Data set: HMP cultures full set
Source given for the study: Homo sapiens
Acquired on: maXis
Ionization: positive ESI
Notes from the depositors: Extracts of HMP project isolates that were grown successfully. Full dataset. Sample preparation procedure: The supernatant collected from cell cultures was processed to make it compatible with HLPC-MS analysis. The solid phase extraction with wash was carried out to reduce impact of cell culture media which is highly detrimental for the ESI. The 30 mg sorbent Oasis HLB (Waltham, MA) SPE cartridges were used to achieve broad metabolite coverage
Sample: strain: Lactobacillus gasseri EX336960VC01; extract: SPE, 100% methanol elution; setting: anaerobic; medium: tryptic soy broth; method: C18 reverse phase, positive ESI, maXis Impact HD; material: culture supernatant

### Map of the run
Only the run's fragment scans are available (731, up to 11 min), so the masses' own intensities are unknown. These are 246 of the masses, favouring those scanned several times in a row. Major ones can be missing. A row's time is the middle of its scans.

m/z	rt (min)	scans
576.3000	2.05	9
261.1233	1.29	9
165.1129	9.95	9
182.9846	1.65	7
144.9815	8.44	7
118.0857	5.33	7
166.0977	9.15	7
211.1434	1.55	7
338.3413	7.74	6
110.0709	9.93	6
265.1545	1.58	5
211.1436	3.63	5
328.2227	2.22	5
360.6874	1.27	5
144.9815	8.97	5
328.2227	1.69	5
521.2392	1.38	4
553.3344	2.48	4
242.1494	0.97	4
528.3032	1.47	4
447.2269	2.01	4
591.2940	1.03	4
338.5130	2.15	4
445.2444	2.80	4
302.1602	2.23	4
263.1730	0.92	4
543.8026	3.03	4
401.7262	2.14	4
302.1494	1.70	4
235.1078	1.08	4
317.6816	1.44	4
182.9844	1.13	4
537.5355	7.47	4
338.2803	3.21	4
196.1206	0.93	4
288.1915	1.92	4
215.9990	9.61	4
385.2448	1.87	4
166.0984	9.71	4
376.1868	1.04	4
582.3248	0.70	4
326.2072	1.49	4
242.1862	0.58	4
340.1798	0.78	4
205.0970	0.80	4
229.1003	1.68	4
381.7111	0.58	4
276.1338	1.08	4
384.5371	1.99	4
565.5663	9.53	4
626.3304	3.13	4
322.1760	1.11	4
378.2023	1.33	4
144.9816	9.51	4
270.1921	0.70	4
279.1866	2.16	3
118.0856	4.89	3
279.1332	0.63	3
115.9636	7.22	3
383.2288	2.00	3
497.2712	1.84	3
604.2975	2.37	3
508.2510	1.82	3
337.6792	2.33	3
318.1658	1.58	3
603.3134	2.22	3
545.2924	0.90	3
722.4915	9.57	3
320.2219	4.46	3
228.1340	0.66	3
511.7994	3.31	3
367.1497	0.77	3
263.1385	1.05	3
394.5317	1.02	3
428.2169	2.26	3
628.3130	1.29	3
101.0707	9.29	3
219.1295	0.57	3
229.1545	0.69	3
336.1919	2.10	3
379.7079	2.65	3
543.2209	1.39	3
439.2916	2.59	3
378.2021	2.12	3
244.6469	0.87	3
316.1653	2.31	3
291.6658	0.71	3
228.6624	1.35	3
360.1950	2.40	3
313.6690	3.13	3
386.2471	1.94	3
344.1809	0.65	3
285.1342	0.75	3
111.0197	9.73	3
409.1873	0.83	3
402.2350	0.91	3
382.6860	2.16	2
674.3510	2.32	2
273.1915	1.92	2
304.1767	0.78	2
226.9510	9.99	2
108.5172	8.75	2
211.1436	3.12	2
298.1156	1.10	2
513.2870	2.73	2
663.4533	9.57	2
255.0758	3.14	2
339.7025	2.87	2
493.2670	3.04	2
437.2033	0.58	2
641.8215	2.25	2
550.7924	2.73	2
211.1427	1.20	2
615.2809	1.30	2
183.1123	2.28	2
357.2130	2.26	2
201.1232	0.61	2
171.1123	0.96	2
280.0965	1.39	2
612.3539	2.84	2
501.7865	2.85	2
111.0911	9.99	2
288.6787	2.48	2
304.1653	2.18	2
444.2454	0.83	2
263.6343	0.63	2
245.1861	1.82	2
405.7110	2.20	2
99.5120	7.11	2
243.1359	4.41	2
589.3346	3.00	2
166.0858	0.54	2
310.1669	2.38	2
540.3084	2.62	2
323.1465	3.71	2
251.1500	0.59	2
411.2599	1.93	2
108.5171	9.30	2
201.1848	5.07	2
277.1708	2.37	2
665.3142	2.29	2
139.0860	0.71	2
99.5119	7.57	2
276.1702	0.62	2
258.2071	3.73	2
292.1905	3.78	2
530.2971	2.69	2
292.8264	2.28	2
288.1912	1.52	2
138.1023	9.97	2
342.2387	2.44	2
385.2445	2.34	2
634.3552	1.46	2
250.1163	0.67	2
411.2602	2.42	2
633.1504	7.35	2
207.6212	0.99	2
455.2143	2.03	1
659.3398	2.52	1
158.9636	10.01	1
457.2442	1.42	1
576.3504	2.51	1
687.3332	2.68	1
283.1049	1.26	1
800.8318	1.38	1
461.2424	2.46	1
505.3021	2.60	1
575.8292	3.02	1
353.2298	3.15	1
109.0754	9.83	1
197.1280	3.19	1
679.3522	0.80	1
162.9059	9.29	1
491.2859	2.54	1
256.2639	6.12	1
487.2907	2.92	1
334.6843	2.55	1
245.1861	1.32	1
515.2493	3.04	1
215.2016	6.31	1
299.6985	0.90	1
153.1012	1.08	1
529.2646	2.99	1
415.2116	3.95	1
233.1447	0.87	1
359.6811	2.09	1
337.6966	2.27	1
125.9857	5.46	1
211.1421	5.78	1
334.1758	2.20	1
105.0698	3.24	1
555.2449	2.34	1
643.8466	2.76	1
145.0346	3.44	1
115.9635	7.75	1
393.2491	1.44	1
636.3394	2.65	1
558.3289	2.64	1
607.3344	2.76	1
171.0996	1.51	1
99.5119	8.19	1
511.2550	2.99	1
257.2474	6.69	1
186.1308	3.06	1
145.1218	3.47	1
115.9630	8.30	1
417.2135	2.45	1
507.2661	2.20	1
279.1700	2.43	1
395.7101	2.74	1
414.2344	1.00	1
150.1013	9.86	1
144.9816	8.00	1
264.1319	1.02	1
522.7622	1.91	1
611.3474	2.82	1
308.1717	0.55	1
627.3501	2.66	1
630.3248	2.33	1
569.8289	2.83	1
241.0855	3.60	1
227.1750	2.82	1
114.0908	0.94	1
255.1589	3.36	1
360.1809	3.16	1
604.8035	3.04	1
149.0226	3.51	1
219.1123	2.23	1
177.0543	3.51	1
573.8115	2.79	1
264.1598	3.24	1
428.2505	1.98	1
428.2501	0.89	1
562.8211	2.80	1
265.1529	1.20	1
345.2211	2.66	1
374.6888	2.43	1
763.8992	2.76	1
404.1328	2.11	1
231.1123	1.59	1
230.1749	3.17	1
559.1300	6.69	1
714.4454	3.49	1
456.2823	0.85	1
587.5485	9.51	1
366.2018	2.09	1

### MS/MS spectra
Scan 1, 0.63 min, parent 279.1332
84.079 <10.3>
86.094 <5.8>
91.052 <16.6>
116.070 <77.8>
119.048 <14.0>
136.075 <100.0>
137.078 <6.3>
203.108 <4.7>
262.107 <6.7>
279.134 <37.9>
Tentative: tyrosyl-proline (C14H18N2O4, [M+H]+), C(=O)(C(N)Cc1ccc(O)cc1)N1CCCC1C(=O)O, or a close isomer.
Peak assignments:
116.070 = C5H10NO2+
119.048 = C8H7O+
136.075 = C8H10NO+
262.107 = C14H16NO4+ (loss of NH3)
279.134 = C14H19N2O4+ (precursor)

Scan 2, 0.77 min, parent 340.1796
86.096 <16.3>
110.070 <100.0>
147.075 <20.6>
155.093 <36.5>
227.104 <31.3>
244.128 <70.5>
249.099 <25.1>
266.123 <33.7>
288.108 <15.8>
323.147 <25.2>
Tentatively Alogliptin, Cn1c(=O)cc(N2CCCC(N)C2)n(Cc2ccccc2C#N)c1=O or a related isomer (C18H21N5O2, [M+H]+). This scan alone may not settle the call. (p = 0.65).
Peak assignments:
86.096 = C5H12N+
110.070 = C5H8N3+
155.093 = C6H11N4O+
227.104 = C13H13N3O+•
249.099 = C14H11N5+•
323.147 = C18H19N4O2+ (loss of NH3)
Structure candidates for C18H21N5O2 [M+H]+, most likely first:
Alogliptin, Cn1c(=O)cc(N2CCCC(N)C2)n(Cc2ccccc2C#N)c1=O (0.38)
none of these (0.62)

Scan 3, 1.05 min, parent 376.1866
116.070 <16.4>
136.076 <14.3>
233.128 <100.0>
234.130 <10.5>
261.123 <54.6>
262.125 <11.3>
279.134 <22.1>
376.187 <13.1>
[M+H]+ of C19H25N3O5; probably Pro-Tyr-Pro, O=C(NC(Cc1ccc(O)cc1)C(=O)N1CCCC1C(=O)O)C1CCCN1 or a near isomer. (p = 0.74).
Peak assignments:
116.070 = C5H10NO2+
136.076 = C8H10NO+
233.128 = C13H17N2O2+
261.123 = C14H17N2O3+
279.134 = C14H19N2O4+ (loss of C5H7NO)
376.187 = C19H26N3O5+ (precursor)

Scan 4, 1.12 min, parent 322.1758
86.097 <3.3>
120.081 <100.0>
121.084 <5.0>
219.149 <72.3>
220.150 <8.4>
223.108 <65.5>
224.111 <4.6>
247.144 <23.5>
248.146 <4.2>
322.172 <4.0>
[M+H]+ of C16H23N3O4; probably Val-Phe-Gly, CC(C)C(N)C(=O)NC(Cc1ccccc1)C(=O)NCC(=O)O or a near isomer. (p = 0.79).
Peak assignments:
120.081 = C8H10N+
219.149 = C13H19N2O+
223.108 = C11H15N2O3+ (loss of C5H9NO)
247.144 = C14H19N2O2+ (loss of C2H5NO2)
322.172 = C16H24N3O4+ (precursor)

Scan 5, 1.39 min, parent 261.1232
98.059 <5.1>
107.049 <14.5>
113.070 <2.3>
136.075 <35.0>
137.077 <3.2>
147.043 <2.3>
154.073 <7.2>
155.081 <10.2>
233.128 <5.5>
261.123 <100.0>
Tentative: cyclo(tyrosyl-prolyl) (C14H16N2O3, [M+H]+), O=C1C(Cc2ccc(O)cc2)N=C(O)C2CCCN12, or a close isomer. Class: Organic acids and derivatives > Carboxylic acids and derivatives.
Peak assignments:
98.059 = C5H8NO+
107.049 = C7H7O+
113.070 = C5H9N2O+
136.075 = C8H10NO+
147.043 = C9H7O2+
154.073 = C7H10N2O2+•
155.081 = C7H11N2O2+
233.128 = C13H17N2O2+ (loss of CO)
261.123 = C14H17N2O3+ (precursor)

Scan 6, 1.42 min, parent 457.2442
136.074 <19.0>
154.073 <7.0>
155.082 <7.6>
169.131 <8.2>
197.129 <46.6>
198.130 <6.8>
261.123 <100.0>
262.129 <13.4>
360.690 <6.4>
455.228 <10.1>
Tentatively Mabetailiamide, CC(C)C1NC(=O)C2CCCN2C(=O)C(Cc2ccc(O)cc2)NC(=O)C2CCCN2C1=O or a related isomer (C24H32N4O5, [M+H]+). (p = 0.57). Class: Carboxylic acids and derivatives.
Peak assignments:
136.074 = C8H10NO+
155.082 = C7H11N2O2+
197.129 = C10H17N2O2+
261.123 = C14H17N2O3+

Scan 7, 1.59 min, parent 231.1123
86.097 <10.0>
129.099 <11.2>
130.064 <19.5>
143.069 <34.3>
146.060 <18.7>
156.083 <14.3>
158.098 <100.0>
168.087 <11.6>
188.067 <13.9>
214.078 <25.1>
[M+H]+ of C13H14N2O2; best candidate, uncertain: Tetrahydroharman-3-carboxylic acid, CC1NC(C(=O)O)Cc2c1[nH]c1ccccc21.

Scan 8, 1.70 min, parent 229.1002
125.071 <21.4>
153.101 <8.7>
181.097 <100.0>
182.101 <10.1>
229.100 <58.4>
Tentatively cyclo(methionylpropyl), CSCCC1NC(=O)C2CCCN2C1=O or a related isomer (C10H16N2O2S, [M+H]+). (p = 0.60).
Peak assignments:
125.071 = C6H9N2O+
153.101 = C8H13N2O+ (loss of C2H4OS)
181.097 = C9H13N2O2+ (loss of CH4S)
229.100 = C10H17N2O2S+ (precursor)

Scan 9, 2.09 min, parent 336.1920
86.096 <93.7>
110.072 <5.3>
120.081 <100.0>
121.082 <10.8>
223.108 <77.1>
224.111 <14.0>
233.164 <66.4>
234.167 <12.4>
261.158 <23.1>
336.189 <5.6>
Tentatively Leu-Phe-Gly, CC(C)CC(N)C(=O)NC(Cc1ccccc1)C(=O)NCC(=O)O or a related isomer (C17H25N3O4, [M+H]+). (p = 0.52). Class: Polypeptides.
Peak assignments:
86.096 = C5H12N+
120.081 = C8H10N+
223.108 = C11H15N2O3+
233.164 = C14H21N2O+
261.158 = C15H21N2O2+ (loss of C2H5NO2)
336.189 = C17H26N3O4+ (precursor)
Structure candidates for C17H25N3O4 [M+H]+, most likely first:
Leu-Phe-Gly, CC(C)CC(N)C(=O)NC(Cc1ccccc1)C(=O)NCC(=O)O (0.38)
Ile-Phe-Gly, CCC(C)C(N)C(=O)NC(Cc1ccccc1)C(=O)NCC(=O)O (0.07)
none of these (0.55)

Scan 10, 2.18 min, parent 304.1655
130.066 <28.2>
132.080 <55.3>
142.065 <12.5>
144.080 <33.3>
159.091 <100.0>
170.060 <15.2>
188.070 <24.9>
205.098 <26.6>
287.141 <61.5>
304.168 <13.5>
Tentatively tryptophylvaline, CC(C)C(NC(=O)C(N)Cc1c[nH]c2ccccc12)C(=O)O or a related isomer (C16H21N3O3, [M+H]+). (p = 0.57). Class: Carboxylic acids and derivatives.
Peak assignments:
130.066 = C9H8N+
132.080 = C9H10N+
142.065 = C10H8N+
144.080 = C10H10N+
159.091 = C10H11N2+
170.060 = C11H8NO+
188.070 = C11H10NO2+
205.098 = C11H13N2O2+ (loss of C5H9NO)
304.168 = C16H22N3O3+ (precursor)

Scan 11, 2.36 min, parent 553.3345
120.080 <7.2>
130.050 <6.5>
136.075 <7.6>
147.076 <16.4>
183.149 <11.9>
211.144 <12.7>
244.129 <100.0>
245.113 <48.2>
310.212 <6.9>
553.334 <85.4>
Tentatively CC(C)CC(N)C(=O)N1CCCC1C(=O)NC(C(=O)N1CCCC1C(=O)NC(CCC(N)=O)C(=O)O)C(C)C or a related isomer (C26H44N6O7, [M+H]+). (p = 0.58).
Peak assignments:
120.080 = C8H10N+
130.050 = C5H8NO3+
136.075 = C8H10NO+
147.076 = C5H11N2O3+
183.149 = C10H19N2O+
211.144 = C11H19N2O2+
244.129 = C10H18N3O4+
310.212 = C16H28N3O3+
553.334 = C26H45N6O7+ (precursor)

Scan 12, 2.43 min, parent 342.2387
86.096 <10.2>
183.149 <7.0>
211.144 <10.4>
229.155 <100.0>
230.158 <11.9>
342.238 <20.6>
diprotin A, C17H31N3O4, [M+H]+, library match (level 2). SMILES CCC(C)C(N)C(=O)N1CCCC1C(=O)NC(C(=O)O)C(C)CC Regioisomers cannot be ruled out by MS2.
Peak assignments:
86.096 = C5H12N+
183.149 = C10H19N2O+
211.144 = C11H19N2O2+
229.155 = C11H21N2O3+
342.238 = C17H32N3O4+ (precursor)

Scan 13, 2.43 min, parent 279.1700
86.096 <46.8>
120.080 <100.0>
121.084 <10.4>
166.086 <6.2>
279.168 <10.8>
Tentatively H-Phe-Leu-OH, CC(C)CC(NC(=O)C(N)Cc1ccccc1)C(=O)O or a related isomer (C15H22N2O3, [M+H]+). (p = 0.55). Class: Carboxylic acids and derivatives.
Peak assignments:
86.096 = C5H12N+
120.080 = C8H10N+
166.086 = C9H12NO2+
279.168 = C15H23N2O3+ (precursor)

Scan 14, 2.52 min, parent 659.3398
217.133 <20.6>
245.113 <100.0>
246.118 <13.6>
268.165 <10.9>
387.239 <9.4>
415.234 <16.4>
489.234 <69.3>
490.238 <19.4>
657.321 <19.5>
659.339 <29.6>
[M+H]+ of C32H46N6O9; probably CC(NC(=O)C(N)C(C)C)C(=O)N1CCCC1C(=O)NC(Cc1ccccc1)C(=O)N1CCCC1C(=O)NC(CCC(=O)O)C(=O)O or a near isomer. (p = 0.71). Class: Carboxylic acids and derivatives.
Peak assignments:
217.133 = C13H17N2O+
268.165 = C13H22N3O3+
659.339 = C32H47N6O9+ (precursor)

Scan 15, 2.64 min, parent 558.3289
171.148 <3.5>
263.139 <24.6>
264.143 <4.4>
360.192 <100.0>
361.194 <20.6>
[M+H]+ of C29H43N5O6; probably CC(C)C(N)C(=O)NC(C(=O)N1CCCC1C(=O)N1CCCC1C(=O)NC(Cc1ccccc1)C(=O)O)C(C)C or a near isomer. (p = 0.78). Class: Polypeptides.
Peak assignments:
263.139 = C14H19N2O3+
360.192 = C19H26N3O4+

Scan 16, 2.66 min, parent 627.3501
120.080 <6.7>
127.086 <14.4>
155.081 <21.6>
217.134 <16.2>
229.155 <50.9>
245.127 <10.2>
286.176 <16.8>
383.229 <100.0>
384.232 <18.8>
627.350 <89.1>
[M+H]+ of C32H46N6O7; probably Isoleucine, L-prolyl-phenylalanyl-prolylglycyl-prolyl-, CCC(C)C(NC(=O)C1CCCN1C(=O)CNC(=O)C1CCCN1C(=O)C(Cc1ccccc1)NC(=O)C1CCCN1)C(=O)O or a near isomer. (p = 0.71). Class: Polypeptides.
Peak assignments:
120.080 = C8H10N+
127.086 = C6H11N2O+
155.081 = C7H11N2O2+
217.134 = C13H17N2O+
229.155 = C11H21N2O3+
245.127 = C14H17N2O2+
286.176 = C13H24N3O4+
627.350 = C32H47N6O7+ (precursor)

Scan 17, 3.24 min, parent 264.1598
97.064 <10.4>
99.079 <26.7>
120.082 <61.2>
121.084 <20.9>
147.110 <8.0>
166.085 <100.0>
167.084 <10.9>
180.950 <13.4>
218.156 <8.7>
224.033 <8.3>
[M+H]+ of C15H21NO3; best candidate, uncertain: Phe-C6:0, CCCCCC(=O)NC(Cc1ccccc1)C(=O)O. (p = 0.63). Class: Carboxylic acids and derivatives.
Peak assignments:
97.064 = C6H9O+
99.079 = C6H11O+
120.082 = C8H10N+
166.085 = C9H12NO2+ (loss of C6H10O)
167.084 = C13H11+
Structure candidates for C15H21NO3 [M+H]+, most likely first:
Phe-C6:0, CCCCCC(=O)NC(Cc1ccccc1)C(=O)O (0.63)
2-(4-methylpentanoylamino)-3-phenylpropanoic acid, CC(C)CCC(=O)NC(Cc1ccccc1)C(=O)O (0.07)
none of these (0.30)

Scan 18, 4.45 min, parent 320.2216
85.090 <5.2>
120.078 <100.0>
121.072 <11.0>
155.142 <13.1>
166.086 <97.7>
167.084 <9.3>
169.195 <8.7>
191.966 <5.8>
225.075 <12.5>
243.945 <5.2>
Likely Phe-C10:0, CCCCCCCCCC(=O)NC(Cc1ccccc1)C(=O)O (C19H29NO3, [M+H]+). (p = 0.75). Class: Carboxylic acids and derivatives.
Peak assignments:
155.142 = C10H19O+
166.086 = C9H12NO2+
167.084 = C13H11+
169.195 = C12H25+
Structure candidates for C19H29NO3 [M+H]+, most likely first:
Phe-C10:0, CCCCCCCCCC(=O)NC(Cc1ccccc1)C(=O)O (0.75)
none of these (0.25)

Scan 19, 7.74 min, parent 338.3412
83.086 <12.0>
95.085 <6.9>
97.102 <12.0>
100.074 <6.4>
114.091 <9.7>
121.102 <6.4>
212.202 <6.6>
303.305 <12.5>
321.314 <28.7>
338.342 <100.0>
Lipid FA 22:1 amide (C22H43NO, [M+H]+), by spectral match. Compound class: fatty acid amide.
Peak assignments:
83.086 = C6H11+
95.085 = C7H11+
97.102 = C7H13+
114.091 = C6H12NO+
121.102 = C9H13+
303.305 = C22H39+ (loss of H2O + NH3)
321.314 = C22H41O+ (loss of NH3)
338.342 = C22H44NO+ (precursor)

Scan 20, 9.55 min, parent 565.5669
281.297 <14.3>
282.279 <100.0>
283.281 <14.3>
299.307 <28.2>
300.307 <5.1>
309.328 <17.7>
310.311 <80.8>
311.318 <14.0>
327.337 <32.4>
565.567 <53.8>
[M+H]+ of C36H72N2O2; probably N-[2-(hexadecanoylamino)ethyl]octadecanamide, CCCCCCCCCCCCCCCCCC(=O)NCCNC(=O)CCCCCCCCCCCCCCC or a near isomer. (p = 0.73).
Peak assignments:
282.279 = C18H36NO+
299.307 = C18H39N2O+
310.311 = C20H40NO+
327.337 = C20H43N2O+
565.567 = C36H73N2O2+ (precursor)

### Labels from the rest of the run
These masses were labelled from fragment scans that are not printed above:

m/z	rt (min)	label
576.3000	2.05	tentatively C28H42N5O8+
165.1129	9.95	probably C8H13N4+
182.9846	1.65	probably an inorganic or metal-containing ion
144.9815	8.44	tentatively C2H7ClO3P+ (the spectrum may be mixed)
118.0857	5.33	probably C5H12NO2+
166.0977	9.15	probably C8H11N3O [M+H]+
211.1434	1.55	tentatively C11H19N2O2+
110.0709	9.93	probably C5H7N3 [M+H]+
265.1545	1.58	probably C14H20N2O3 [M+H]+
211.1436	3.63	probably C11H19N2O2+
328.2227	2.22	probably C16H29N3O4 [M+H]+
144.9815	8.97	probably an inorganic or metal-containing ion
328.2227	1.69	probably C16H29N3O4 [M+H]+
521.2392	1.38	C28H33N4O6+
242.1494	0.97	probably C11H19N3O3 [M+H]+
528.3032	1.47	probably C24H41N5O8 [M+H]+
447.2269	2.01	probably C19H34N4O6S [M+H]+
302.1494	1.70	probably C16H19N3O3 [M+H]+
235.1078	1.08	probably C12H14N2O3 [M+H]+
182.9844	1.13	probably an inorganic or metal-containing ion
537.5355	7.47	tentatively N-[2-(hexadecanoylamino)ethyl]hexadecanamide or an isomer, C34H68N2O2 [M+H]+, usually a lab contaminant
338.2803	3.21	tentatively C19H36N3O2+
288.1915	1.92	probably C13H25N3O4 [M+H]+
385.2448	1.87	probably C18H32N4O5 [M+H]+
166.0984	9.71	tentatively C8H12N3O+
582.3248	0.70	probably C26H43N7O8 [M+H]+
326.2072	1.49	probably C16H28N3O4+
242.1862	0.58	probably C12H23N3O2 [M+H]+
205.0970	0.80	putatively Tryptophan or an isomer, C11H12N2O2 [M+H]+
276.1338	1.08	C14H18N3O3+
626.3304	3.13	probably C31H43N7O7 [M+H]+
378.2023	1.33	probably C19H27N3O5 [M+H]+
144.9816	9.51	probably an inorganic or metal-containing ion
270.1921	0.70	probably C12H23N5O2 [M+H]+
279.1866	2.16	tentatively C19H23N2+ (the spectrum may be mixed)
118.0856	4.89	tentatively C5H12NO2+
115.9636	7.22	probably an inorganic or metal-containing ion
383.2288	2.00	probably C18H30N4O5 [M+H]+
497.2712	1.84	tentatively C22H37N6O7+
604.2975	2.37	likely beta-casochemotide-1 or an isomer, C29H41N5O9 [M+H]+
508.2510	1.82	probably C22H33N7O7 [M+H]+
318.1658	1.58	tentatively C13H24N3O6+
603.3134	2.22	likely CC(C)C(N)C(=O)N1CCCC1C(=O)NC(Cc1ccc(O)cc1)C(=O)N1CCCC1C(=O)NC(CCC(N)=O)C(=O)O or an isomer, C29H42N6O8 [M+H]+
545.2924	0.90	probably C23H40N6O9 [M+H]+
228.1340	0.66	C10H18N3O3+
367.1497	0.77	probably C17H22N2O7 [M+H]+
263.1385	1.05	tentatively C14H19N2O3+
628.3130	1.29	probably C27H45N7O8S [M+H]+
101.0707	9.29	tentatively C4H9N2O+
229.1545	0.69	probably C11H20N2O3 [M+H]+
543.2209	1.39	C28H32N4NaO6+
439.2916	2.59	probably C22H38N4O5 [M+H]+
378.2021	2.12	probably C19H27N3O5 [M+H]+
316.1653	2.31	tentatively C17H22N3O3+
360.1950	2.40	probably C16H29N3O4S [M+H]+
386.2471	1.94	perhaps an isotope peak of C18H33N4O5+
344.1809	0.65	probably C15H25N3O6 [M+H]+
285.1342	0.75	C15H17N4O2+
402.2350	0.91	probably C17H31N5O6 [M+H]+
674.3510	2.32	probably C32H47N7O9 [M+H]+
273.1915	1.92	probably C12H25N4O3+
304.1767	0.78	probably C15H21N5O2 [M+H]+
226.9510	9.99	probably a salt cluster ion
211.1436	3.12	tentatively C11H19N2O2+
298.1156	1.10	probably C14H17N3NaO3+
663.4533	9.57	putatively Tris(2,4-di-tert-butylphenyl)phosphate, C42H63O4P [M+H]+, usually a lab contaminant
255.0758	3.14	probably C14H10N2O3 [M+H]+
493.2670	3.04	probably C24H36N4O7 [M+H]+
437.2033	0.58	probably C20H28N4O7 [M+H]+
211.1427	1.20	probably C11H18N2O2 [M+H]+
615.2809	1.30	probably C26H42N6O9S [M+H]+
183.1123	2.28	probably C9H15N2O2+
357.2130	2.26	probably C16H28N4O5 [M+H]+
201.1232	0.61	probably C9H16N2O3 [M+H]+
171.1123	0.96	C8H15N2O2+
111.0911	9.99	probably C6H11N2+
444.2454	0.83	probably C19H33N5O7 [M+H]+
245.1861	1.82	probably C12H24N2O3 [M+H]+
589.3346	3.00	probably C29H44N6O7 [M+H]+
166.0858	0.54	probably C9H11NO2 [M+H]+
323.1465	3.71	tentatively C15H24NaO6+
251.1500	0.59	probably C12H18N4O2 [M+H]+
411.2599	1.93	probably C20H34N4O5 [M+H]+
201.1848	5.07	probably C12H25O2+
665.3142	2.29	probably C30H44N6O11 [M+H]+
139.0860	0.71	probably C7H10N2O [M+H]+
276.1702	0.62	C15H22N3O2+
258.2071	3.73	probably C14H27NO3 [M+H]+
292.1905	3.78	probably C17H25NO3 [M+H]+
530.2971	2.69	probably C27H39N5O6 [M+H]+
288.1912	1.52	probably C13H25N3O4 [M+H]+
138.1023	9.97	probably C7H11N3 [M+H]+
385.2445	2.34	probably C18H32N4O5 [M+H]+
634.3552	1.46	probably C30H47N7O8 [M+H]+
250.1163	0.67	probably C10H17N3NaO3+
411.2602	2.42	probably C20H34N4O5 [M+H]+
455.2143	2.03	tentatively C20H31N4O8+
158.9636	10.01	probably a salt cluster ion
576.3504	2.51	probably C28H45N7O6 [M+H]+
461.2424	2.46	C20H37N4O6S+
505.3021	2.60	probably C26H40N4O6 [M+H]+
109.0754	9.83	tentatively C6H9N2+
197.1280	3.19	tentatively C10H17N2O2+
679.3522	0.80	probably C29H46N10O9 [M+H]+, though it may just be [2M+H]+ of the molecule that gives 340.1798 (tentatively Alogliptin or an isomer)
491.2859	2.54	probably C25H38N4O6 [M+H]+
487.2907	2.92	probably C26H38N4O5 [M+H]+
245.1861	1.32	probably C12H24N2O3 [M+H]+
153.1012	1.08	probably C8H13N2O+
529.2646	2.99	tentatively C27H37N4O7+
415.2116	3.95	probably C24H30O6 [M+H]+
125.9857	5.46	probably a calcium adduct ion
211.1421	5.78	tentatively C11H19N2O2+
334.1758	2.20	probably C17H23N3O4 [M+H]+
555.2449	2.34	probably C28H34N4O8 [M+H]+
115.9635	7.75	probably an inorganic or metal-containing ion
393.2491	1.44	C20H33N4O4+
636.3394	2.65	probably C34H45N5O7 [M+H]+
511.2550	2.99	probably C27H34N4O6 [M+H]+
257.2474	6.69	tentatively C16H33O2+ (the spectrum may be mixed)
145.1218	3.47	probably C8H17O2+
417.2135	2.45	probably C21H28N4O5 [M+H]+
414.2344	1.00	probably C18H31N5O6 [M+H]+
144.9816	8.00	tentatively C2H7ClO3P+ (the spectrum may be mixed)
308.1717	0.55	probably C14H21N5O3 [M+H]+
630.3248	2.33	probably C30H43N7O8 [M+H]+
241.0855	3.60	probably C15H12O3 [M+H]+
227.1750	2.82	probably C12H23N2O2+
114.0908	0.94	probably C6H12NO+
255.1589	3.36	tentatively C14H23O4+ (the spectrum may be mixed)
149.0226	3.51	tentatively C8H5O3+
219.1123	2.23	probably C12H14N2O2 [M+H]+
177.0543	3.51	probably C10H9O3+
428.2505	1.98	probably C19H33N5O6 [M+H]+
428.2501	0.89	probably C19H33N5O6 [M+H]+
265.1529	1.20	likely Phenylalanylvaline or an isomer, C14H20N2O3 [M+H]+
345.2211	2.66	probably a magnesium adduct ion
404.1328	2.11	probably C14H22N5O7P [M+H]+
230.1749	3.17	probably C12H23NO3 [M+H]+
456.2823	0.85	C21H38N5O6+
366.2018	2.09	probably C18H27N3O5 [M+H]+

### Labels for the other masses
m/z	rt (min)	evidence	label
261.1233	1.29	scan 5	tentatively cyclo(tyrosyl-prolyl) or an isomer, C14H16N2O3 [M+H]+
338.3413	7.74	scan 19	putatively FA 22:1 amide, C22H43NO [M+H]+, usually a lab contaminant
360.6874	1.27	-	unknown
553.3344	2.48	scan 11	tentatively CC(C)CC(N)C(=O)N1CCCC1C(=O)NC(C(=O)N1CCCC1C(=O)NC(CCC(N)=O)C(=O)O)C(C)C or an isomer, C26H44N6O7 [M+H]+
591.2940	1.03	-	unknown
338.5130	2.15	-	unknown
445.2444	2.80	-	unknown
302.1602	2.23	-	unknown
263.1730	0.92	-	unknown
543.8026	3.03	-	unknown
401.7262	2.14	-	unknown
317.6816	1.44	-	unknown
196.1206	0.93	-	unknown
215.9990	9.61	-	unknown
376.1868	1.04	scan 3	likely Pro-Tyr-Pro or an isomer, C19H25N3O5 [M+H]+
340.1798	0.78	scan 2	tentatively Alogliptin or an isomer, C18H21N5O2 [M+H]+
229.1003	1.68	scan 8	tentatively cyclo(methionylpropyl) or an isomer, C10H16N2O2S [M+H]+
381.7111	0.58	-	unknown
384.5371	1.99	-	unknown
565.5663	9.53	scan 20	likely N-[2-(hexadecanoylamino)ethyl]octadecanamide or an isomer, C36H72N2O2 [M+H]+, usually a lab contaminant
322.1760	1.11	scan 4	likely Val-Phe-Gly or an isomer, C16H23N3O4 [M+H]+
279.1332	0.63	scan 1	tentatively tyrosyl-proline or an isomer, C14H18N2O4 [M+H]+
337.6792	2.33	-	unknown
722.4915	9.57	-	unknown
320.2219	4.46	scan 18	likely Phe-C10:0, C19H29NO3 [M+H]+
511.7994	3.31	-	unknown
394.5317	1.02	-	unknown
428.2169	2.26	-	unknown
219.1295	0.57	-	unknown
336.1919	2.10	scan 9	tentatively Leu-Phe-Gly or an isomer, C17H25N3O4 [M+H]+
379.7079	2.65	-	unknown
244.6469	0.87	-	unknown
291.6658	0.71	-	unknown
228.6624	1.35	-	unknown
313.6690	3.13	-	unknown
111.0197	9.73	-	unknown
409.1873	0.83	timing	probably [2M+H]+ of the molecule that gives 205.0970 (putatively Tryptophan or an isomer)
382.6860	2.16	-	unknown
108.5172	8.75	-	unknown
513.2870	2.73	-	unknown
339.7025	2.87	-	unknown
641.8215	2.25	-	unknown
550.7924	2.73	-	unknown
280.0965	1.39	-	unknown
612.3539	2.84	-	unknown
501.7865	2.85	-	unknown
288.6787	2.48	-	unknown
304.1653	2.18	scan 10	tentatively tryptophylvaline or an isomer, C16H21N3O3 [M+H]+
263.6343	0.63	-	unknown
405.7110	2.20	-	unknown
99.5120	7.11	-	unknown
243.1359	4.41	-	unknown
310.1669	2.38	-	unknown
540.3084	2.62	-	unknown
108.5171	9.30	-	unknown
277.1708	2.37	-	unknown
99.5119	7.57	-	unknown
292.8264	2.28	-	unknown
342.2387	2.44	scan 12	putatively diprotin A or an isomer, C17H31N3O4 [M+H]+
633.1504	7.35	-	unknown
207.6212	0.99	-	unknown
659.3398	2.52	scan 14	likely CC(NC(=O)C(N)C(C)C)C(=O)N1CCCC1C(=O)NC(Cc1ccccc1)C(=O)N1CCCC1C(=O)NC(CCC(=O)O)C(=O)O or an isomer, C32H46N6O9 [M+H]+
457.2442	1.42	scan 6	tentatively Mabetailiamide or an isomer, C24H32N4O5 [M+H]+
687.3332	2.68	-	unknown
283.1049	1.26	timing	probably [M+Na]+ of the molecule that gives 261.1233 (tentatively cyclo(tyrosyl-prolyl) or an isomer)
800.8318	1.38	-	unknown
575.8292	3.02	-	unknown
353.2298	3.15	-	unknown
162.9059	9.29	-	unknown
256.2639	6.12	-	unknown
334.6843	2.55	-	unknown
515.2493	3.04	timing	probably [M+Na]+ of the molecule that gives 493.2670 (C24H36N4O7)
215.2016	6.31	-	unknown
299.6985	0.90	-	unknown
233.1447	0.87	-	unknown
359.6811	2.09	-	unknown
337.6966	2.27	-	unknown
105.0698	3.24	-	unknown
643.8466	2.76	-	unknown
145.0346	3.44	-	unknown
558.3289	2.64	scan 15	likely CC(C)C(N)C(=O)NC(C(=O)N1CCCC1C(=O)N1CCCC1C(=O)NC(Cc1ccccc1)C(=O)O)C(C)C or an isomer, C29H43N5O6 [M+H]+
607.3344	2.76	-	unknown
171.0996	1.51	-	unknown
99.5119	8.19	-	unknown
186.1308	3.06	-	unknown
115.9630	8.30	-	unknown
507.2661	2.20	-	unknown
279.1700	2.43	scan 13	tentatively H-Phe-Leu-OH or an isomer, C15H22N2O3 [M+H]+
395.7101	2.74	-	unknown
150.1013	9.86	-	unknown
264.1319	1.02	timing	probably [M+Na]+ of the molecule that gives 242.1494 (C11H19N3O3)
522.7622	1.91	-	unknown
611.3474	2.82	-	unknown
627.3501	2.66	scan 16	likely Isoleucine, L-prolyl-phenylalanyl-prolylglycyl-prolyl- or an isomer, C32H46N6O7 [M+H]+
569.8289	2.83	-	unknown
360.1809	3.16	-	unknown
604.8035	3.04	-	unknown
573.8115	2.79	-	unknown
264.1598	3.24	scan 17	tentatively Phe-C6:0, C15H21NO3 [M+H]+
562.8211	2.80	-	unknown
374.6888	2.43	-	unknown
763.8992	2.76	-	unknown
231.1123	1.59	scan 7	tentatively Tetrahydroharman-3-carboxylic acid, C13H14N2O2 [M+H]+
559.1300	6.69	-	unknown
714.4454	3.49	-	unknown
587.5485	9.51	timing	probably [M+Na]+ of the molecule that gives 565.5663 (likely N-[2-(hexadecanoylamino)ethyl]octadecanamide or an isomer), usually a lab contaminant

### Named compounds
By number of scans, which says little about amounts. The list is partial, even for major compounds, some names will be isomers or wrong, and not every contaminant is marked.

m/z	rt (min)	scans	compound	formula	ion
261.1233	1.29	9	tentatively cyclo(tyrosyl-prolyl) or an isomer	C14H16N2O3	[M+H]+
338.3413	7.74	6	putatively FA 22:1 amide, usually a lab contaminant	C22H43NO	[M+H]+
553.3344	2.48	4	tentatively CC(C)CC(N)C(=O)N1CCCC1C(=O)NC(C(=O)N1CCCC1C(=O)NC(CCC(N)=O)C(=O)O)C(C)C or an isomer	C26H44N6O7	[M+H]+
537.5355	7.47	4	tentatively N-[2-(hexadecanoylamino)ethyl]hexadecanamide or an isomer, usually a lab contaminant	C34H68N2O2	[M+H]+
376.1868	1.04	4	likely Pro-Tyr-Pro or an isomer	C19H25N3O5	[M+H]+
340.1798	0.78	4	tentatively Alogliptin or an isomer	C18H21N5O2	[M+H]+
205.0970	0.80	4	putatively Tryptophan or an isomer	C11H12N2O2	[M+H]+
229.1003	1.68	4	tentatively cyclo(methionylpropyl) or an isomer	C10H16N2O2S	[M+H]+
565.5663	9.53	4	likely N-[2-(hexadecanoylamino)ethyl]octadecanamide or an isomer, usually a lab contaminant	C36H72N2O2	[M+H]+
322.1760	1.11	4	likely Val-Phe-Gly or an isomer	C16H23N3O4	[M+H]+
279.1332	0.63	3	tentatively tyrosyl-proline or an isomer	C14H18N2O4	[M+H]+
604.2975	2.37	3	likely beta-casochemotide-1 or an isomer	C29H41N5O9	[M+H]+
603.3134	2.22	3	likely CC(C)C(N)C(=O)N1CCCC1C(=O)NC(Cc1ccc(O)cc1)C(=O)N1CCCC1C(=O)NC(CCC(N)=O)C(=O)O or an isomer	C29H42N6O8	[M+H]+
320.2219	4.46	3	likely Phe-C10:0	C19H29NO3	[M+H]+
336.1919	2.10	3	tentatively Leu-Phe-Gly or an isomer	C17H25N3O4	[M+H]+
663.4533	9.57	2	putatively Tris(2,4-di-tert-butylphenyl)phosphate, usually a lab contaminant	C42H63O4P	[M+H]+
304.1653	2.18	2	tentatively tryptophylvaline or an isomer	C16H21N3O3	[M+H]+
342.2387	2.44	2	putatively diprotin A or an isomer	C17H31N3O4	[M+H]+
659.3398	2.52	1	likely CC(NC(=O)C(N)C(C)C)C(=O)N1CCCC1C(=O)NC(Cc1ccccc1)C(=O)N1CCCC1C(=O)NC(CCC(=O)O)C(=O)O or an isomer	C32H46N6O9	[M+H]+
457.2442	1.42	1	tentatively Mabetailiamide or an isomer	C24H32N4O5	[M+H]+
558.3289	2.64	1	likely CC(C)C(N)C(=O)NC(C(=O)N1CCCC1C(=O)N1CCCC1C(=O)NC(Cc1ccccc1)C(=O)O)C(C)C or an isomer	C29H43N5O6	[M+H]+
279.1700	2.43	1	tentatively H-Phe-Leu-OH or an isomer	C15H22N2O3	[M+H]+
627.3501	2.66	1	likely Isoleucine, L-prolyl-phenylalanyl-prolylglycyl-prolyl- or an isomer	C32H46N6O7	[M+H]+
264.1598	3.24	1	tentatively Phe-C6:0	C15H21NO3	[M+H]+
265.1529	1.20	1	likely Phenylalanylvaline or an isomer	C14H20N2O3	[M+H]+
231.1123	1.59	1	tentatively Tetrahydroharman-3-carboxylic acid	C13H14N2O2	[M+H]+